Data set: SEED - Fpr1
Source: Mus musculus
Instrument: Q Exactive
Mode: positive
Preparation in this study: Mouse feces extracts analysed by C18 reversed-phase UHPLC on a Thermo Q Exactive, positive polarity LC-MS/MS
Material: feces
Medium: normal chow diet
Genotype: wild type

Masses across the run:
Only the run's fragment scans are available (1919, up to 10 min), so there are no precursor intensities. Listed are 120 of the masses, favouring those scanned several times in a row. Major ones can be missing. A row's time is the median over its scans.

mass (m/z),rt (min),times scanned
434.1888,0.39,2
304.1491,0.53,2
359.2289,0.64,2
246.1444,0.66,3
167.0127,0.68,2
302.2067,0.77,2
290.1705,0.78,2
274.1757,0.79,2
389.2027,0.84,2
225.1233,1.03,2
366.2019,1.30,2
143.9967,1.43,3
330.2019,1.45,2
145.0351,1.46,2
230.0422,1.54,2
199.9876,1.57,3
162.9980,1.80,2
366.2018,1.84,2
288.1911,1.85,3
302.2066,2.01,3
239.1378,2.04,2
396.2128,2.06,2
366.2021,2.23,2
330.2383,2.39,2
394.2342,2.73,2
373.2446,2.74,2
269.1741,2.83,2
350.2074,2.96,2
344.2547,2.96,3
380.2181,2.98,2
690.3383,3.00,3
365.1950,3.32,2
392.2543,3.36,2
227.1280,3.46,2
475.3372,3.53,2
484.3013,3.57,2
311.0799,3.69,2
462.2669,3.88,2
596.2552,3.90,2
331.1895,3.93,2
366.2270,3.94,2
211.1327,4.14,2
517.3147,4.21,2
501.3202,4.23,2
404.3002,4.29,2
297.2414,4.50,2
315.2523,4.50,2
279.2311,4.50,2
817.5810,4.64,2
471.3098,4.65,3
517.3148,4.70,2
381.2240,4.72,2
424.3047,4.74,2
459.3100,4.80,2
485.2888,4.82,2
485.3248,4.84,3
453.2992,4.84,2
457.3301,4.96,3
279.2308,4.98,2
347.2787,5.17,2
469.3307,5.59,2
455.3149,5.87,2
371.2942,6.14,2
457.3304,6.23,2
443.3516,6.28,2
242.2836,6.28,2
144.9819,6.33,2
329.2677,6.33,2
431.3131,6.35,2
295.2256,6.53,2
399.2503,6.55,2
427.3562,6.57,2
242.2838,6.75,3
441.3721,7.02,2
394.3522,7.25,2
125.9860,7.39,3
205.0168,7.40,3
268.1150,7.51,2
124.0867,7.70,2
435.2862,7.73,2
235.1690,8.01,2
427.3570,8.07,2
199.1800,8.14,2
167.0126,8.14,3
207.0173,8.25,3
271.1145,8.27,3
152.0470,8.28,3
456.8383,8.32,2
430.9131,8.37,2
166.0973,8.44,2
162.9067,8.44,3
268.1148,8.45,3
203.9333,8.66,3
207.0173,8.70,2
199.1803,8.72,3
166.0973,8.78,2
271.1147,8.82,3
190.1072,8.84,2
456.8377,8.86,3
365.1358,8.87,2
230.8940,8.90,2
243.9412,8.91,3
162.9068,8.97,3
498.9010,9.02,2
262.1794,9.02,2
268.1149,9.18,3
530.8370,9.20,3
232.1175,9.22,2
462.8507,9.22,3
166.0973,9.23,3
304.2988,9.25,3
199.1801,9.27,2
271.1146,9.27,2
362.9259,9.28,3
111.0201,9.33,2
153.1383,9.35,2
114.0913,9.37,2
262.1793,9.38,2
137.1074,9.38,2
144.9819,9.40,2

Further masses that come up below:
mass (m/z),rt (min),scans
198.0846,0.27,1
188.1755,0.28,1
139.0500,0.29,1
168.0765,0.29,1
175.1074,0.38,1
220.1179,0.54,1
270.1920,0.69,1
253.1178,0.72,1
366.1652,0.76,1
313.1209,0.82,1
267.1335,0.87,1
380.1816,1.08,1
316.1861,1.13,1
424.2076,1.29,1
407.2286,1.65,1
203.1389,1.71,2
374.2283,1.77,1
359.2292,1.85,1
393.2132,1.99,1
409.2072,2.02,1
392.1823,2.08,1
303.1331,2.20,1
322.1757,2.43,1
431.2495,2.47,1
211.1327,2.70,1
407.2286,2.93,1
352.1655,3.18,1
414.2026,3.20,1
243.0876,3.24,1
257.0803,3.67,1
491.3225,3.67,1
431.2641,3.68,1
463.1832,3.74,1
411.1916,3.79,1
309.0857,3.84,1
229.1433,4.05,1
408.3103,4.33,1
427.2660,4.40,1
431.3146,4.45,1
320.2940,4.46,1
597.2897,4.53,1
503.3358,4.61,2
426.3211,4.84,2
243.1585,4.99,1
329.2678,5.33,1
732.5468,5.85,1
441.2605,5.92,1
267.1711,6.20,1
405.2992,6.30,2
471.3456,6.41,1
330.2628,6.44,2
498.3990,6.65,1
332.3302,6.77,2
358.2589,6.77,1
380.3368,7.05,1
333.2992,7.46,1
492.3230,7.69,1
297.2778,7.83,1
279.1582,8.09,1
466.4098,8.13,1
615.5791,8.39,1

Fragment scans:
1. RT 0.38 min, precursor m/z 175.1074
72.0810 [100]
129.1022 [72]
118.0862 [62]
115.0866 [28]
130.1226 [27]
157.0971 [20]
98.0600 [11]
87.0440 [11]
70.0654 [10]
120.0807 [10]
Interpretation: Level 3: C7H14N2O3 | [M+H]+ | Gly-Val or isomer | CC(C)C(NC(=O)CN)C(=O)O. (Organic acids and derivatives > Carboxylic acids and derivatives).
Peak assignments: 70.0654 C4H8N+ | 72.0810 C4H10N+ | 87.0440 C4H7O2+ (loss of C3H8N2O) | 98.0600 C5H8NO+ (loss of C2H7NO2) | 115.0866 C5H11N2O+ (loss of C2H4O2) | 118.0862 C5H12NO2+ (loss of C2H3NO) | 129.1022 C6H13N2O+ (loss of CH2O2) | 157.0971 C7H13N2O2+ (loss of H2O)

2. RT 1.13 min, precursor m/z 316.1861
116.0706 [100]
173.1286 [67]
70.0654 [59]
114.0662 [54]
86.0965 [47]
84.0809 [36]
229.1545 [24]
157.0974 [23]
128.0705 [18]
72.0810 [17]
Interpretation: [M+H]+ of C14H25N3O5; a weak lead is Ser-Leu-Pro, CC(C)CC(NC(=O)C(N)CO)C(=O)N1CCCC1C(=O)O or something close to it. Class: Carboxylic acids and derivatives.
Structure candidates for C14H25N3O5 [M+H]+, most likely first: Ser-Leu-Pro, CC(C)CC(NC(=O)C(N)CO)C(=O)N1CCCC1C(=O)O: 8% | Ser-Ile-Pro, CCC(C)C(NC(=O)C(N)CO)C(=O)N1CCCC1C(=O)O: 4% | something else: 88%
Peak assignments: 70.0654 C4H8N+ | 72.0810 C4H10N+ | 84.0809 C5H10N+ | 86.0965 C5H12N+ | 114.0662 C4H8N3O+ | 116.0706 C5H10NO2+ | 128.0705 C6H10NO2+ | 157.0974 C7H13N2O2+ | 173.1286 C8H17N2O2+ | 229.1545 C11H21N2O3+ (loss of C3H5NO2)

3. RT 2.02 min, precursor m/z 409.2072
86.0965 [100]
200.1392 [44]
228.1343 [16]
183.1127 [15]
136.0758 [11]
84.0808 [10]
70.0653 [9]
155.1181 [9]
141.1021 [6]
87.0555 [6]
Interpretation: [M+H]+ of C19H28N4O6; a weak lead is Asn-Ile-Tyr, CCC(C)C(NC(=O)C(N)CC(N)=O)C(=O)NC(Cc1ccc(O)cc1)C(=O)O or something close to it. Class: Polypeptides.
Structure candidates for C19H28N4O6 [M+H]+, most likely first: Asn-Ile-Tyr, CCC(C)C(NC(=O)C(N)CC(N)=O)C(=O)NC(Cc1ccc(O)cc1)C(=O)O: 18% | Asn-Leu-Tyr, CC(C)CC(NC(=O)C(N)CC(N)=O)C(=O)NC(Cc1ccc(O)cc1)C(=O)O: 4% | Ile-Asn-Tyr, CCC(C)C(N)C(=O)NC(CC(N)=O)C(=O)NC(Cc1ccc(O)cc1)C(=O)O: 4% | something else: 74%
Peak assignments: 70.0653 C4H8N+ | 84.0808 C5H10N+ | 86.0965 C5H12N+ | 87.0555 C3H7N2O+ | 136.0758 C8H10NO+ | 141.1021 C7H13N2O+ | 155.1181 C8H15N2O+ | 183.1127 C9H15N2O2+ | 200.1392 C9H18N3O2+ | 228.1343 C10H18N3O3+

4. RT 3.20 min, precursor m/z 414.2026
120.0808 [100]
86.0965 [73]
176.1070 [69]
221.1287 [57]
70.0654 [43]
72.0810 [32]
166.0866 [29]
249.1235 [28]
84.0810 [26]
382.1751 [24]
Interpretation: [M+H]+ of C22H27N3O5; a weak lead is Phe-Thr-Phe, CC(O)C(NC(=O)C(N)Cc1ccccc1)C(=O)NC(Cc1ccccc1)C(=O)O or something close to it. Class: Polypeptides.
Structure candidates for C22H27N3O5 [M+H]+, most likely first: Phe-Thr-Phe, CC(O)C(NC(=O)C(N)Cc1ccccc1)C(=O)NC(Cc1ccccc1)C(=O)O: 11% | Thr-Phe-Phe, CC(O)C(N)C(=O)NC(Cc1ccccc1)C(=O)NC(Cc1ccccc1)C(=O)O: 3% | something else: 86%
Peak assignments: 70.0654 C4H8N+ | 72.0810 C4H10N+ | 84.0810 C5H10N+ | 86.0965 C5H12N+ | 120.0808 C8H10N+ | 166.0866 C9H12NO2+ | 176.1070 C11H14NO+ | 221.1287 C12H17N2O2+ | 249.1235 C13H17N2O3+ | 382.1751 C21H24N3O4+ (loss of CH4O)

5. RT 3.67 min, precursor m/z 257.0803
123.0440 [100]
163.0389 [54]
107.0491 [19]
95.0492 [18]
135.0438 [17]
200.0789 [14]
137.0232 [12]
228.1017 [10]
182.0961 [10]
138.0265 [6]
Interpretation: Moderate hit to Dihydrodaidzein, O=C1c2ccc(O)cc2OCC1c1ccc(O)cc1; C15H12O4 as [M+H]+. The formula is firmer than the structure. Class: Phenylpropanoids and polyketides > Isoflavonoids.
Peak assignments: 95.0492 C6H7O+ | 107.0491 C7H7O+ | 123.0440 C7H7O2+ | 135.0438 C8H7O2+ | 137.0232 C7H5O3+ | 163.0389 C9H7O3+ (loss of C6H6O)

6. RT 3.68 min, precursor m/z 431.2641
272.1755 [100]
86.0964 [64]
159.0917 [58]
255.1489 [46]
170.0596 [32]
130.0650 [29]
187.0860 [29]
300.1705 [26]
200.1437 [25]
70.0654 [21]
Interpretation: [M+H]+ of C23H34N4O4; a weak lead is CCC(C)C(NC(=O)C(N)Cc1c[nH]c2ccccc12)C(=O)NC(CC(C)C)C(=O)O or something close to it.
Structure candidates for C23H34N4O4 [M+H]+, most likely first: CCC(C)C(NC(=O)C(N)Cc1c[nH]c2ccccc12)C(=O)NC(CC(C)C)C(=O)O: 12% | CCC(C)C(NC(=O)C(CC(C)C)NC(=O)C(N)Cc1c[nH]c2ccccc12)C(=O)O: 11% | CCC(C)C(NC(=O)C(NC(=O)C(N)Cc1c[nH]c2ccccc12)C(C)CC)C(=O)O: 9% | CC(C)CC(NC(=O)C(CC(C)C)NC(=O)C(N)Cc1c[nH]c2ccccc12)C(=O)O: 9% | something else: 59%
Peak assignments: 70.0654 C4H8N+ | 86.0964 C5H12N+ | 130.0650 C9H8N+ | 159.0917 C10H11N2+ | 170.0596 C11H8NO+ | 187.0860 C11H11N2O+ | 200.1437 C14H18N+ | 255.1489 C16H19N2O+ | 272.1755 C16H22N3O+ | 300.1705 C17H22N3O2+

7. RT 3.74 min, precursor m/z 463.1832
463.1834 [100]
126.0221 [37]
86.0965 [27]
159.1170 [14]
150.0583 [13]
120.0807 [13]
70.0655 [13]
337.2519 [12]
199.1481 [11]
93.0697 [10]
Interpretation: [M+Na]+ of C24H28N2O6, probably Diferuloyl putrescine, COc1cc(C=CC(=O)NCCCCNC(=O)C=Cc2ccc(O)c(OC)c2)ccc1O. Class: Cinnamic acids and derivatives. Another ion of the same compound would help confirm this.
Peak assignments: 70.0655 C4H8N+ | 86.0965 C5H12N+ | 93.0697 C7H9+ | 120.0807 C8H10N+ | 159.1170 C12H15+ | 199.1481 C15H19+ | 463.1834 C24H28N2NaO6+ (precursor)

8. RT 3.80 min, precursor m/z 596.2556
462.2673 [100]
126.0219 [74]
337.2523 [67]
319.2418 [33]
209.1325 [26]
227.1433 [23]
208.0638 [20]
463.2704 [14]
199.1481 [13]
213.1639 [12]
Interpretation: [M+H]+ of C26H45NO10S2; a weak lead is 3-Sulfocholyltaurine, CC(CCC(=O)NCCS(=O)(=O)O)C1CCC2C3C(O)CC4CC(OS(=O)(=O)O)CCC4(C)C3CC(O)C12C or something close to it. Class: Steroids and steroid derivatives.
Structure candidates for C26H45NO10S2 [M+H]+, most likely first: 3-Sulfocholyltaurine, CC(CCC(=O)NCCS(=O)(=O)O)C1CCC2C3C(O)CC4CC(OS(=O)(=O)O)CCC4(C)C3CC(O)C12C: 40% | CC(CCC(=O)NCCS(=O)(=O)O)C1CCC2C3C(OS(=O)(=O)O)CC4CC(O)CCC4(C)C3CC(O)C12C: 13% | CC(CCC(=O)NCCS(=O)(=O)O)C1CCC2C3C(OS(=O)(=O)O)C(O)C4CC(O)CCC4(C)C3CCC12C: 6% | something else: 41%
Peak assignments: 126.0219 C2H8NO3S+ | 199.1481 C15H19+ | 208.0638 C7H14NO4S+ | 209.1325 C16H17+ | 213.1639 C16H21+ | 227.1433 C16H19O+ | 319.2418 C24H31+ | 337.2523 C24H33O+ | 462.2673 C22H40NO9+

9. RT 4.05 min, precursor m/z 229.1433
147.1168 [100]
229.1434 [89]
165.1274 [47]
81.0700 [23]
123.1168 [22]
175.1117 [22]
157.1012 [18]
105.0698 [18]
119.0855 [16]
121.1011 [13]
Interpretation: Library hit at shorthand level: FA 12:2;O2 | C12H20O4 | [M+H]+. Belongs to fatty acid.
Peak assignments: 81.0700 C6H9+ | 105.0698 C8H9+ | 119.0855 C9H11+ | 121.1011 C9H13+ | 123.1168 C9H15+ | 147.1168 C11H15+ | 157.1012 C12H13+ | 165.1274 C11H17O+ (loss of CH2O2 + H2O) | 175.1117 C12H15O+ (loss of 3 H2O) | 229.1434 C12H21O4+ (precursor)

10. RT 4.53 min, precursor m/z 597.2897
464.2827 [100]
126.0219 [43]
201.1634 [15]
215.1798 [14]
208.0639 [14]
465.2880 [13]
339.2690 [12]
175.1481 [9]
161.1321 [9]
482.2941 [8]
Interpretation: [M+NH4]+ of C26H45NO9S2; probably Taurochenodeoxycholic acid 3-sulfate, CC(CCC(=O)NCCS(=O)(=O)O)C1CCC2C3C(O)CC4CC(OS(=O)(=O)O)CCC4(C)C3CCC12C or a near isomer. Class: Steroids and steroid derivatives.
Structure candidates for C26H45NO9S2 [M+NH4]+, most likely first: Taurochenodeoxycholic acid 3-sulfate, CC(CCC(=O)NCCS(=O)(=O)O)C1CCC2C3C(O)CC4CC(OS(=O)(=O)O)CCC4(C)C3CCC12C: 24% | Taurochenodeoxycholic acid 7-sulfate, CC(CCC(=O)NCCS(=O)(=O)O)C1CCC2C3C(OS(=O)(=O)O)CC4CC(O)CCC4(C)C3CCC12C: 12% | taurodeoxycholic acid 3-sulfate, CC(CCC(=O)NCCS(=O)(=O)O)C1CCC2C3CCC4CC(OS(=O)(=O)O)CCC4(C)C3CC(O)C12C: 9% | something else: 55%
Peak assignments: 126.0219 C2H8NO3S+ | 161.1321 C12H17+ | 175.1481 C13H19+ | 201.1634 C15H21+ | 208.0639 C7H14NO4S+ | 215.1798 C16H23+ | 339.2690 C24H35O+ | 464.2827 C22H42NO9+ | 482.2941 C23H48NO5S2+

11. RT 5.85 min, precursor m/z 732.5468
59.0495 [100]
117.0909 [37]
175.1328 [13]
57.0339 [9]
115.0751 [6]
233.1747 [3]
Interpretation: PPG (12), CC(O)COC(C)COC(C)COC(C)COC(C)COC(C)COC(C)COC(C)COC(C)COC(C)COC(C)COC(C)CO; C36H74O13, [M+NH4]+. No standard was run. Class: Organooxygen compounds.
Structure candidates for C36H74O13 [M+NH4]+, most likely first: PPG (12), CC(O)COC(C)COC(C)COC(C)COC(C)COC(C)COC(C)COC(C)COC(C)COC(C)COC(C)COC(C)CO: 95% | something else: 5%
Peak assignments: 57.0339 C3H5O+ | 59.0495 C3H7O+ | 115.0751 C6H11O2+ | 117.0909 C6H13O2+ | 175.1328 C9H19O3+

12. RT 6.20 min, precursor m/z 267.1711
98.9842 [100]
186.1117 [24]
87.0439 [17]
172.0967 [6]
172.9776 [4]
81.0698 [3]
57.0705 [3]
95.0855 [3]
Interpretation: Tentatively Tributyl phosphate, CCCCOP(=O)(OCCCC)OCCCC (C12H27O4P, [M+H]+). Class: Organic phosphoric acids and derivatives.
Structure candidates for C12H27O4P [M+H]+, most likely first: Tributyl phosphate, CCCCOP(=O)(OCCCC)OCCCC: 54% | Triisobutyl phosphate, CC(C)COP(=O)(OCC(C)C)OCC(C)C: 4% | something else: 42%
Peak assignments: 98.9842 H4O4P+

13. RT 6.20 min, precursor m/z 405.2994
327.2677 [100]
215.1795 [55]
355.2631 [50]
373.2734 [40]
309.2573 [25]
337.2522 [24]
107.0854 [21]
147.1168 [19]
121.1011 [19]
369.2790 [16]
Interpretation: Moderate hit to methyl (3alpha)-3-hydroxy-12-oxocholan-24-oate, COC(=O)CCC(C)C1CCC2C3CCC4CC(O)CCC4(C)C3CC(=O)C12C; C25H40O4 as [M+H]+. The formula is firmer than the structure. Compound class: Steroids and steroid derivatives.
Peak assignments: 107.0854 C8H11+ | 121.1011 C9H13+ | 147.1168 C11H15+ | 215.1795 C16H23+ | 309.2573 C23H33+ | 327.2677 C23H35O+ (loss of C2H6O3) | 337.2522 C24H33O+ | 355.2631 C24H35O2+ | 369.2790 C25H37O2+ (loss of 2 H2O) | 373.2734 C24H37O3+ (loss of CH4O)

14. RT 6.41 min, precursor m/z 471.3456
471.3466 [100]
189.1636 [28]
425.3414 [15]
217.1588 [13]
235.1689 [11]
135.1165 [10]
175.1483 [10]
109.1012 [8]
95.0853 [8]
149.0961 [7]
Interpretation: Tentative: enoxolone (C30H46O4, [M+H]+), CC1(C(=O)O)CCC2(C)CCC3(C)C(=CC(=O)C4C5(C)CCC(O)C(C)(C)C5CCC43C)C2C1, or a close isomer. The isomer CC1(C(=O)O)CCC2(C)CCC3(C)C(=C2C1)CC(=O)C1C2(C)CCC(O)C(C)(C)C2CCC13C fits about as well. Belongs to Lipids and lipid-like molecules > Prenol lipids.
Peak assignments: 95.0853 C7H11+ | 109.1012 C8H13+ | 135.1165 C10H15+ | 149.0961 C10H13O+ | 175.1483 C13H19+ | 189.1636 C14H21+ | 217.1588 C15H21O+ | 235.1689 C15H23O2+ | 425.3414 C29H45O2+ (loss of CH2O2) | 471.3466 C30H47O4+ (precursor)

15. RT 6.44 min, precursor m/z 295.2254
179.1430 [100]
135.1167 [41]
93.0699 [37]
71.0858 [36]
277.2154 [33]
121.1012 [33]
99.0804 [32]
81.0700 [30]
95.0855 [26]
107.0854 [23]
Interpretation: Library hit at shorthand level: FA 18:3;O | C18H30O3 | [M+H]+. (fatty acid).
Peak assignments: 71.0858 C5H11+ | 81.0700 C6H9+ | 93.0699 C7H9+ | 95.0855 C7H11+ | 99.0804 C6H11O+ | 107.0854 C8H11+ | 121.1012 C9H13+ | 135.1167 C10H15+ | 179.1430 C12H19O+ | 277.2154 C18H29O2+ (loss of H2O)

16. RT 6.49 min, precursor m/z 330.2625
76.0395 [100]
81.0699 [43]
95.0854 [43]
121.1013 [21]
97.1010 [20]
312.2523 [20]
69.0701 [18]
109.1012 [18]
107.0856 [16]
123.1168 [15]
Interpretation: [M+H]+ of C18H35NO4. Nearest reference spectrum 3-hydroxyhexadecanoyl glycine, CCCCCCCCCCCCCC(O)CC(=O)NCC(=O)O; the fit is partial, so an isomer is as likely. The spectrum does not place double bonds or branches. (Carboxylic acids and derivatives).
Peak assignments: 69.0701 C5H9+ | 76.0395 C2H6NO2+ | 81.0699 C6H9+ | 95.0854 C7H11+ | 97.1010 C7H13+ | 107.0856 C8H11+ | 109.1012 C8H13+ | 121.1013 C9H13+ | 123.1168 C9H15+ | 312.2523 C18H34NO3+ (loss of H2O)

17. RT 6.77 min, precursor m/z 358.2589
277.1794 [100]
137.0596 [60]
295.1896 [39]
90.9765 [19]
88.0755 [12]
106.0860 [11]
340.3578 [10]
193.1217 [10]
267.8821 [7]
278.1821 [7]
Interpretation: [M+NH4]+ of C19H32O5; a weak lead is COC(=O)CCCCCCCCCCC1(OC)OC(=O)C(C)=C1C or something close to it.
Peak assignments: 137.0596 C8H9O2+ | 193.1217 C12H17O2+ | 277.1794 C17H25O3+ | 295.1896 C17H27O4+

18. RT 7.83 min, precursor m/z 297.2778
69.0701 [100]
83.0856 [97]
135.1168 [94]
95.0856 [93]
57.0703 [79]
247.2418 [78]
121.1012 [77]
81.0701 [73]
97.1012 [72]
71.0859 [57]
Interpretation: A weak lead: FA 18:1 methyl ester, C19H36O2, [M+H]+.
Peak assignments: 57.0703 C4H9+ | 69.0701 C5H9+ | 71.0859 C5H11+ | 81.0701 C6H9+ | 83.0856 C6H11+ | 95.0856 C7H11+ | 97.1012 C7H13+ | 121.1012 C9H13+ | 135.1168 C10H15+ | 247.2418 C18H31+

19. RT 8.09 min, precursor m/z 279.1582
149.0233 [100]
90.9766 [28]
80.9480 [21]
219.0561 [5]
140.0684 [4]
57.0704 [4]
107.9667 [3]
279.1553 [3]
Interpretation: [M+H]+ of C16H22O4; a weak lead is Dibutyl phthalate, CCCCOC(=O)c1ccccc1C(=O)OCCCC or something close to it. Class: Benzene and substituted derivatives. This scan alone may not settle the call.
Peak assignments: 149.0233 C8H5O3+

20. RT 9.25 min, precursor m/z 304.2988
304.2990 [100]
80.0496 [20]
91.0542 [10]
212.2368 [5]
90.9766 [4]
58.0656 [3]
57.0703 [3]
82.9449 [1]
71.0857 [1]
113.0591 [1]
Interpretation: [M]+ of C21H38N; a weak lead is Benzododecinium, CCCCCCCCCCCC[N+](C)(C)Cc1ccccc1 or something close to it.
Peak assignments: 57.0703 C4H9+ | 58.0656 C3H8N+ | 71.0857 C5H11+ | 80.0496 C5H6N+ | 91.0542 C7H7+ | 212.2368 C14H30N+ (loss of C7H8) | 304.2990 C21H38N+ (precursor)

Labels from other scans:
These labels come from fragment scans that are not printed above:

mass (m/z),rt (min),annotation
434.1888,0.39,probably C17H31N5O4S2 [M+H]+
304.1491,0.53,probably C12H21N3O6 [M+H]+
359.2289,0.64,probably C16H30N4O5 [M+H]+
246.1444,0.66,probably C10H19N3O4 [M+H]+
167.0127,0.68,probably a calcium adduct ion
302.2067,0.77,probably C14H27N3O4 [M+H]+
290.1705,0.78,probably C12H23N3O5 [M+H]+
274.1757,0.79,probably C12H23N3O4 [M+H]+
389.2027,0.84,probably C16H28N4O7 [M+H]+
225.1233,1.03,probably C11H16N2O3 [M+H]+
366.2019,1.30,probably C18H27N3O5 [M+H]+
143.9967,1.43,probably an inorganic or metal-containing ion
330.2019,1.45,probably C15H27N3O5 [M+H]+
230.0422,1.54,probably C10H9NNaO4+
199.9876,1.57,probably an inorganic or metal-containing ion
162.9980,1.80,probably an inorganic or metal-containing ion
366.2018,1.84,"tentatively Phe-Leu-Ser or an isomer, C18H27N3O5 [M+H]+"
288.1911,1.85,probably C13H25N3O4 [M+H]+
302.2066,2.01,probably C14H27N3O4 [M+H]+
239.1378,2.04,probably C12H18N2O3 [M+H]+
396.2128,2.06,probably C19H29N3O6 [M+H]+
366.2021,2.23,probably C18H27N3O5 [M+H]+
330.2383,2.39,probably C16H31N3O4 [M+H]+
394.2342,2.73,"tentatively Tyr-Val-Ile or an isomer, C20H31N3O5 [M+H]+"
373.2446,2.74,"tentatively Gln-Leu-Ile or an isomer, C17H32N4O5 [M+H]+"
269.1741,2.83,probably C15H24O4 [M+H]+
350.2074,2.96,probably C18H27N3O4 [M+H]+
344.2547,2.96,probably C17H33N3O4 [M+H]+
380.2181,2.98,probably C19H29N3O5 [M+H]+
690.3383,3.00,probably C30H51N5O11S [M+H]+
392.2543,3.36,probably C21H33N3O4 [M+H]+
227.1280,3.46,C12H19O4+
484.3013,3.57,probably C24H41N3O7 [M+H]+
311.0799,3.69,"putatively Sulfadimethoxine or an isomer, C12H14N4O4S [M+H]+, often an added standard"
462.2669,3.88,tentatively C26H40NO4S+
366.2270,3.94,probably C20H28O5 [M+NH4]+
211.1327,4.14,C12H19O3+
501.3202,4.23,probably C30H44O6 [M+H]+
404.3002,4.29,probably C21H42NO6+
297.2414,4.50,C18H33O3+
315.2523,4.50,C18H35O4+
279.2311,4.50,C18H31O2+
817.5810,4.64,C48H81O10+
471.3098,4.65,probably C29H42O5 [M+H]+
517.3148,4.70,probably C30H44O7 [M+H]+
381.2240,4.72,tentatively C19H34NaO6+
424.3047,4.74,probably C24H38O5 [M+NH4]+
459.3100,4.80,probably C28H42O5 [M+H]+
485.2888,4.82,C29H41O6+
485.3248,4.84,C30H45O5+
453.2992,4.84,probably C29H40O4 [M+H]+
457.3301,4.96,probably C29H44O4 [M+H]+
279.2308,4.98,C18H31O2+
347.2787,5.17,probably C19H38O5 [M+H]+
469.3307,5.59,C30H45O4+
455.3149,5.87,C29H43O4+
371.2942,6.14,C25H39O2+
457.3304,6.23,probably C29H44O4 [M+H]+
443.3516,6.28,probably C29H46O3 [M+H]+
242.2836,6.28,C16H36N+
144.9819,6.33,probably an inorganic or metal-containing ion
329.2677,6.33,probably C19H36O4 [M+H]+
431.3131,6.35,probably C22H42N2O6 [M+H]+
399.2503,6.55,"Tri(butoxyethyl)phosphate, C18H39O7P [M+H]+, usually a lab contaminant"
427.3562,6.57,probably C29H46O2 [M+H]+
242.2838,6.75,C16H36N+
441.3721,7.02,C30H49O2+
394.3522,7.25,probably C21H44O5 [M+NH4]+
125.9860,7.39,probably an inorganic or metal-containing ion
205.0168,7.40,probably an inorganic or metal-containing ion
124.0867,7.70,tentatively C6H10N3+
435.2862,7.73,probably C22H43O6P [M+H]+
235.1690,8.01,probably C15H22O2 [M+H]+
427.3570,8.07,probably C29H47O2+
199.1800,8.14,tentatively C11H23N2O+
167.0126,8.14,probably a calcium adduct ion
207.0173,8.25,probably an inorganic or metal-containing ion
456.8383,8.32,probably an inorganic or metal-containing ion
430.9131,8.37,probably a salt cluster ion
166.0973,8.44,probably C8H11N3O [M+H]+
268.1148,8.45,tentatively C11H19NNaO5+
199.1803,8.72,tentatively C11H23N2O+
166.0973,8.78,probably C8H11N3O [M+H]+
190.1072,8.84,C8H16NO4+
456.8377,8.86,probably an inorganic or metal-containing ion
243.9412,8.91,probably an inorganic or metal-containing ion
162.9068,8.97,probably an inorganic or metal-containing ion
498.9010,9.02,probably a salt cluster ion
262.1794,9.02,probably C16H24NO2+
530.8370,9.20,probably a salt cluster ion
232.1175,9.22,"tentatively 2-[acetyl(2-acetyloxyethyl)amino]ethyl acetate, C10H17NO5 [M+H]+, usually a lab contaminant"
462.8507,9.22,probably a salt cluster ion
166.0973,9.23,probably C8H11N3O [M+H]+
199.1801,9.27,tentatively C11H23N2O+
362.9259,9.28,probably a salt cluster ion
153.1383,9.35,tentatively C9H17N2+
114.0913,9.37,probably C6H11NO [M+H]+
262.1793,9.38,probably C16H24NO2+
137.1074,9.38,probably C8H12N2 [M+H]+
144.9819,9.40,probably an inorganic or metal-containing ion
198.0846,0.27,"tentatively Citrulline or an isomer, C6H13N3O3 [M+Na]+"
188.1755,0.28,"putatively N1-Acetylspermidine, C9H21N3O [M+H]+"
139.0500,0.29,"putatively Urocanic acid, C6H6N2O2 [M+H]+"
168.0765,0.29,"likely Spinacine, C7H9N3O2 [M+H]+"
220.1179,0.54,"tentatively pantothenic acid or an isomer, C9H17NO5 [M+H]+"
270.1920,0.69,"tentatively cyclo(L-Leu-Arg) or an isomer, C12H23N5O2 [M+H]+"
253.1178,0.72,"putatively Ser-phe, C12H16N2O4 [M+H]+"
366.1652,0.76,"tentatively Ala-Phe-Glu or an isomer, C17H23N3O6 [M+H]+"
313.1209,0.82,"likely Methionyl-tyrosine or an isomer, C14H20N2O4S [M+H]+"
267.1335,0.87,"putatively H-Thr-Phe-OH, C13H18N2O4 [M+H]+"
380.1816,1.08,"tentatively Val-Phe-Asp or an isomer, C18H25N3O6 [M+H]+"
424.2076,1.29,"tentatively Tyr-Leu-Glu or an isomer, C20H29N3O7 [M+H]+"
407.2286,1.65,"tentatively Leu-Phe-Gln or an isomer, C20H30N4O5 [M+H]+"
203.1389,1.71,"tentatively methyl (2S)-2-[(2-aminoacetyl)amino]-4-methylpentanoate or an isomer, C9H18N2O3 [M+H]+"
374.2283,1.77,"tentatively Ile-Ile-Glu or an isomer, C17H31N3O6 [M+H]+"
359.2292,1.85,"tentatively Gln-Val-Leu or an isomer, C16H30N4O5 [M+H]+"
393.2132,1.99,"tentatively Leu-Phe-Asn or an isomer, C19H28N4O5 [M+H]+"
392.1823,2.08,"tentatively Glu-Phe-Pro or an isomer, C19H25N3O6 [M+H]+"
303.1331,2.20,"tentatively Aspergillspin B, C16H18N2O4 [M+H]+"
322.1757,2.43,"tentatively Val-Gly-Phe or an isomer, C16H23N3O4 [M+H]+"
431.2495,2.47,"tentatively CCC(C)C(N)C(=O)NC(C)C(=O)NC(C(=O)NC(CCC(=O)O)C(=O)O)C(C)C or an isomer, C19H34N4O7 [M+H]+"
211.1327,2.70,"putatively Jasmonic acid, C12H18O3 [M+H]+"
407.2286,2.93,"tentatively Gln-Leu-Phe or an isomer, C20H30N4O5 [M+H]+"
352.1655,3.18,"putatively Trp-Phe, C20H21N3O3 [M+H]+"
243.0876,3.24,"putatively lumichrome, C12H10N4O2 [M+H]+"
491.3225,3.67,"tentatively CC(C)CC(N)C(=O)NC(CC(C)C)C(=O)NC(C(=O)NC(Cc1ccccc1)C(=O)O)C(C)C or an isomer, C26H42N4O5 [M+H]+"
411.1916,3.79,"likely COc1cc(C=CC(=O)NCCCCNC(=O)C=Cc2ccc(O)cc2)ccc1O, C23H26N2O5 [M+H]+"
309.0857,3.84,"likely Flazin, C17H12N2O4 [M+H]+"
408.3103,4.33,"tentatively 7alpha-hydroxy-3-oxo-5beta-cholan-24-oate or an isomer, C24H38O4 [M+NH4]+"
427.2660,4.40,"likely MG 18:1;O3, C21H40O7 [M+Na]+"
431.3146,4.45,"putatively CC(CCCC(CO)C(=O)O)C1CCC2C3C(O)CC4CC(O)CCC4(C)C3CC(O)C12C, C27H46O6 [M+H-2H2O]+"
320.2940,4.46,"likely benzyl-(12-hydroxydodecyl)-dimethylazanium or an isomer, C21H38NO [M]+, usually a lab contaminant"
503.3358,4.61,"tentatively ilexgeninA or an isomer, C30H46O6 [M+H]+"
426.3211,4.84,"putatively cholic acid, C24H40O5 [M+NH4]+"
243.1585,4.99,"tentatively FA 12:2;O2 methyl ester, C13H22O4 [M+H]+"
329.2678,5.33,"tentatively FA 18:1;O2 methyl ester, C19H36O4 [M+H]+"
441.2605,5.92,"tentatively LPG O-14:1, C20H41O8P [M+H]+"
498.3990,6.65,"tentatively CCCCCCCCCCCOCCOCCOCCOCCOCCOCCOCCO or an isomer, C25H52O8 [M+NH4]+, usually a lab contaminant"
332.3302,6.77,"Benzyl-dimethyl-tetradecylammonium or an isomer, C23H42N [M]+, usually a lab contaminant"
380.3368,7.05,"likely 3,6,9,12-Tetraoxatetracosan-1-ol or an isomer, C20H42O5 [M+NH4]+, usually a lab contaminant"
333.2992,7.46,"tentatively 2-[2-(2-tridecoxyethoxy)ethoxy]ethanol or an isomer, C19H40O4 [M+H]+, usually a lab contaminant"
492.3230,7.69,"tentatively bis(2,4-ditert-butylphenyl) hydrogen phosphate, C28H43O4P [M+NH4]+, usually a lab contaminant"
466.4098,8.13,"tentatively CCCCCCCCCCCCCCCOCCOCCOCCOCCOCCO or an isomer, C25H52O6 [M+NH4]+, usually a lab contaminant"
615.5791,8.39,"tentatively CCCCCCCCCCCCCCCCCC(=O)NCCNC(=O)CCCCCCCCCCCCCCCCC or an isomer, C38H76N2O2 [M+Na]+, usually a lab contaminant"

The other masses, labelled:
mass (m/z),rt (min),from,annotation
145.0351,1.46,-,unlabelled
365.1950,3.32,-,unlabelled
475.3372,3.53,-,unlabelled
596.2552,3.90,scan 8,"tentatively 3-Sulfocholyltaurine or an isomer, C26H45NO10S2 [M+H]+"
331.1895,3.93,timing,probably [M+H-H2O]+ of the molecule that gives 366.2270 (C20H28O5)
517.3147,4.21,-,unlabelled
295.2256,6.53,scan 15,"putatively FA 18:3;O, C18H30O3 [M+H]+"
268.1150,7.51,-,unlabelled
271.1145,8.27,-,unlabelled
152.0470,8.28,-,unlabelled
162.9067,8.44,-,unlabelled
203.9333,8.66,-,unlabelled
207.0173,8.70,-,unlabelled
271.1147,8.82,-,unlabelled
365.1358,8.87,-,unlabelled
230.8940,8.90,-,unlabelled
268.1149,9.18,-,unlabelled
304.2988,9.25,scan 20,"tentatively Benzododecinium or an isomer, C21H38N [M]+, usually a lab contaminant"
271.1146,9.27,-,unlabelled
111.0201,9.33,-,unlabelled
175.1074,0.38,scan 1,"tentatively Gly-Val or an isomer, C7H14N2O3 [M+H]+"
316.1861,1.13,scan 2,"tentatively Ser-Leu-Pro or an isomer, C14H25N3O5 [M+H]+"
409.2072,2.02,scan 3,"tentatively Asn-Ile-Tyr or an isomer, C19H28N4O6 [M+H]+"
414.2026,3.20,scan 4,"tentatively Phe-Thr-Phe or an isomer, C22H27N3O5 [M+H]+"
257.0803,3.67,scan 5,"tentatively Dihydrodaidzein or an isomer, C15H12O4 [M+H]+"
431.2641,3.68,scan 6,"tentatively CCC(C)C(NC(=O)C(N)Cc1c[nH]c2ccccc12)C(=O)NC(CC(C)C)C(=O)O or an isomer, C23H34N4O4 [M+H]+"
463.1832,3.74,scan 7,"likely Diferuloyl putrescine, C24H28N2O6 [M+Na]+"
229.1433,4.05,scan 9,"putatively FA 12:2;O2, C12H20O4 [M+H]+"
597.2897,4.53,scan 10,"likely Taurochenodeoxycholic acid 3-sulfate or an isomer, C26H45NO9S2 [M+NH4]+"
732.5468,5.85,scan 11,"PPG (12), C36H74O13 [M+NH4]+, usually a lab contaminant"
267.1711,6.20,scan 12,"tentatively Tributyl phosphate, C12H27O4P [M+H]+, usually a lab contaminant"
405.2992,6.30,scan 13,"tentatively methyl (3alpha)-3-hydroxy-12-oxocholan-24-oate or an isomer, C25H40O4 [M+H]+"
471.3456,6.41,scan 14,"tentatively enoxolone or an isomer, C30H46O4 [M+H]+"
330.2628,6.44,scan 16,"tentatively 3-hydroxyhexadecanoyl glycine or an isomer, C18H35NO4 [M+H]+"
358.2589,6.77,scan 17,"tentatively COC(=O)CCCCCCCCCCC1(OC)OC(=O)C(C)=C1C or an isomer, C19H32O5 [M+NH4]+"
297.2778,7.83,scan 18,"tentatively FA 18:1 methyl ester, C19H36O2 [M+H]+"
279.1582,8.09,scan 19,"tentatively Dibutyl phthalate or an isomer, C16H22O4 [M+H]+, usually a lab contaminant"

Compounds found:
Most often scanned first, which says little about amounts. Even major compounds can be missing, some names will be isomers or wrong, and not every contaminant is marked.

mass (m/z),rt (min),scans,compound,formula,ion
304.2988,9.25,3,"tentatively Benzododecinium or an isomer, usually a lab contaminant",C21H38N,[M]+
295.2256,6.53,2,putatively FA 18:3;O,C18H30O3,[M+H]+
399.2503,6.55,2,"Tri(butoxyethyl)phosphate, usually a lab contaminant",C18H39O7P,[M+H]+
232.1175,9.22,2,"tentatively 2-[acetyl(2-acetyloxyethyl)amino]ethyl acetate, usually a lab contaminant",C10H17NO5,[M+H]+
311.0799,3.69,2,"putatively Sulfadimethoxine or an isomer, often an added standard",C12H14N4O4S,[M+H]+
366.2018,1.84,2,tentatively Phe-Leu-Ser or an isomer,C18H27N3O5,[M+H]+
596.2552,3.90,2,tentatively 3-Sulfocholyltaurine or an isomer,C26H45NO10S2,[M+H]+
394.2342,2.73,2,tentatively Tyr-Val-Ile or an isomer,C20H31N3O5,[M+H]+
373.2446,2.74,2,tentatively Gln-Leu-Ile or an isomer,C17H32N4O5,[M+H]+
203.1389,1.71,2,tentatively methyl (2S)-2-[(2-aminoacetyl)amino]-4-methylpentanoate or an isomer,C9H18N2O3,[M+H]+
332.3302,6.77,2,"Benzyl-dimethyl-tetradecylammonium or an isomer, usually a lab contaminant",C23H42N,[M]+
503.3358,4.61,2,tentatively ilexgeninA or an isomer,C30H46O6,[M+H]+
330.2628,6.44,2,tentatively 3-hydroxyhexadecanoyl glycine or an isomer,C18H35NO4,[M+H]+
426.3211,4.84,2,putatively cholic acid,C24H40O5,[M+NH4]+
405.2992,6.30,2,tentatively methyl (3alpha)-3-hydroxy-12-oxocholan-24-oate or an isomer,C25H40O4,[M+H]+
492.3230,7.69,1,"tentatively bis(2,4-ditert-butylphenyl) hydrogen phosphate, usually a lab contaminant",C28H43O4P,[M+NH4]+
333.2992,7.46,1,"tentatively 2-[2-(2-tridecoxyethoxy)ethoxy]ethanol or an isomer, usually a lab contaminant",C19H40O4,[M+H]+
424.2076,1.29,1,tentatively Tyr-Leu-Glu or an isomer,C20H29N3O7,[M+H]+
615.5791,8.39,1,"tentatively CCCCCCCCCCCCCCCCCC(=O)NCCNC(=O)CCCCCCCCCCCCCCCCC or an isomer, usually a lab contaminant",C38H76N2O2,[M+Na]+
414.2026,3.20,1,tentatively Phe-Thr-Phe or an isomer,C22H27N3O5,[M+H]+
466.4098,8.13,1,"tentatively CCCCCCCCCCCCCCCOCCOCCOCCOCCOCCO or an isomer, usually a lab contaminant",C25H52O6,[M+NH4]+
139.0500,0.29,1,putatively Urocanic acid,C6H6N2O2,[M+H]+
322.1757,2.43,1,tentatively Val-Gly-Phe or an isomer,C16H23N3O4,[M+H]+
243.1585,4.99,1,tentatively FA 12:2;O2 methyl ester,C13H22O4,[M+H]+
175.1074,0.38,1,tentatively Gly-Val or an isomer,C7H14N2O3,[M+H]+
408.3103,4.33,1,tentatively 7alpha-hydroxy-3-oxo-5beta-cholan-24-oate or an isomer,C24H38O4,[M+NH4]+
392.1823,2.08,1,tentatively Glu-Phe-Pro or an isomer,C19H25N3O6,[M+H]+
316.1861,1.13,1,tentatively Ser-Leu-Pro or an isomer,C14H25N3O5,[M+H]+
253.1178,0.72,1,putatively Ser-phe,C12H16N2O4,[M+H]+
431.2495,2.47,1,tentatively CCC(C)C(N)C(=O)NC(C)C(=O)NC(C(=O)NC(CCC(=O)O)C(=O)O)C(C)C or an isomer,C19H34N4O7,[M+H]+
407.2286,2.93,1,tentatively Gln-Leu-Phe or an isomer,C20H30N4O5,[M+H]+
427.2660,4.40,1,likely MG 18:1;O3,C21H40O7,[M+Na]+
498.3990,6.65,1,"tentatively CCCCCCCCCCCOCCOCCOCCOCCOCCOCCOCCO or an isomer, usually a lab contaminant",C25H52O8,[M+NH4]+
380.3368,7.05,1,"likely 3,6,9,12-Tetraoxatetracosan-1-ol or an isomer, usually a lab contaminant",C20H42O5,[M+NH4]+
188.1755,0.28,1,putatively N1-Acetylspermidine,C9H21N3O,[M+H]+
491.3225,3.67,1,tentatively CC(C)CC(N)C(=O)NC(CC(C)C)C(=O)NC(C(=O)NC(Cc1ccccc1)C(=O)O)C(C)C or an isomer,C26H42N4O5,[M+H]+
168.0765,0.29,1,likely Spinacine,C7H9N3O2,[M+H]+
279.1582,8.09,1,"tentatively Dibutyl phthalate or an isomer, usually a lab contaminant",C16H22O4,[M+H]+
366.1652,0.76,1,tentatively Ala-Phe-Glu or an isomer,C17H23N3O6,[M+H]+
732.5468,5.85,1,"PPG (12), usually a lab contaminant",C36H74O13,[M+NH4]+
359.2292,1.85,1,tentatively Gln-Val-Leu or an isomer,C16H30N4O5,[M+H]+
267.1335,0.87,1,putatively H-Thr-Phe-OH,C13H18N2O4,[M+H]+
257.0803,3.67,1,tentatively Dihydrodaidzein or an isomer,C15H12O4,[M+H]+
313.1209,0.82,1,likely Methionyl-tyrosine or an isomer,C14H20N2O4S,[M+H]+
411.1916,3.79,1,likely COc1cc(C=CC(=O)NCCCCNC(=O)C=Cc2ccc(O)cc2)ccc1O,C23H26N2O5,[M+H]+
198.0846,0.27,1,tentatively Citrulline or an isomer,C6H13N3O3,[M+Na]+
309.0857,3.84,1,likely Flazin,C17H12N2O4,[M+H]+
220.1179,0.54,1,tentatively pantothenic acid or an isomer,C9H17NO5,[M+H]+
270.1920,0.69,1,tentatively cyclo(L-Leu-Arg) or an isomer,C12H23N5O2,[M+H]+
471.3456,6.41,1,tentatively enoxolone or an isomer,C30H46O4,[M+H]+
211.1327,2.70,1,putatively Jasmonic acid,C12H18O3,[M+H]+
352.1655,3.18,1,putatively Trp-Phe,C20H21N3O3,[M+H]+
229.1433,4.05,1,putatively FA 12:2;O2,C12H20O4,[M+H]+
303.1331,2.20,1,tentatively Aspergillspin B,C16H18N2O4,[M+H]+
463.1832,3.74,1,likely Diferuloyl putrescine,C24H28N2O6,[M+Na]+
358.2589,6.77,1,tentatively COC(=O)CCCCCCCCCCC1(OC)OC(=O)C(C)=C1C or an isomer,C19H32O5,[M+NH4]+
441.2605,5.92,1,tentatively LPG O-14:1,C20H41O8P,[M+H]+
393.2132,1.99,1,tentatively Leu-Phe-Asn or an isomer,C19H28N4O5,[M+H]+
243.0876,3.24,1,putatively lumichrome,C12H10N4O2,[M+H]+
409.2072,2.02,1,tentatively Asn-Ile-Tyr or an isomer,C19H28N4O6,[M+H]+
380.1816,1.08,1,tentatively Val-Phe-Asp or an isomer,C18H25N3O6,[M+H]+
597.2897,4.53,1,likely Taurochenodeoxycholic acid 3-sulfate or an isomer,C26H45NO9S2,[M+NH4]+
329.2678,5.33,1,tentatively FA 18:1;O2 methyl ester,C19H36O4,[M+H]+
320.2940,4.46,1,"likely benzyl-(12-hydroxydodecyl)-dimethylazanium or an isomer, usually a lab contaminant",C21H38NO,[M]+
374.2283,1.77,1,tentatively Ile-Ile-Glu or an isomer,C17H31N3O6,[M+H]+
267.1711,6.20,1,"tentatively Tributyl phosphate, usually a lab contaminant",C12H27O4P,[M+H]+
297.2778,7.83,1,tentatively FA 18:1 methyl ester,C19H36O2,[M+H]+
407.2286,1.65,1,tentatively Leu-Phe-Gln or an isomer,C20H30N4O5,[M+H]+
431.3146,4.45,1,putatively CC(CCCC(CO)C(=O)O)C1CCC2C3C(O)CC4CC(O)CCC4(C)C3CC(O)C12C,C27H46O6,[M+H-2H2O]+
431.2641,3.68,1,tentatively CCC(C)C(NC(=O)C(N)Cc1c[nH]c2ccccc12)C(=O)NC(CC(C)C)C(=O)O or an isomer,C23H34N4O4,[M+H]+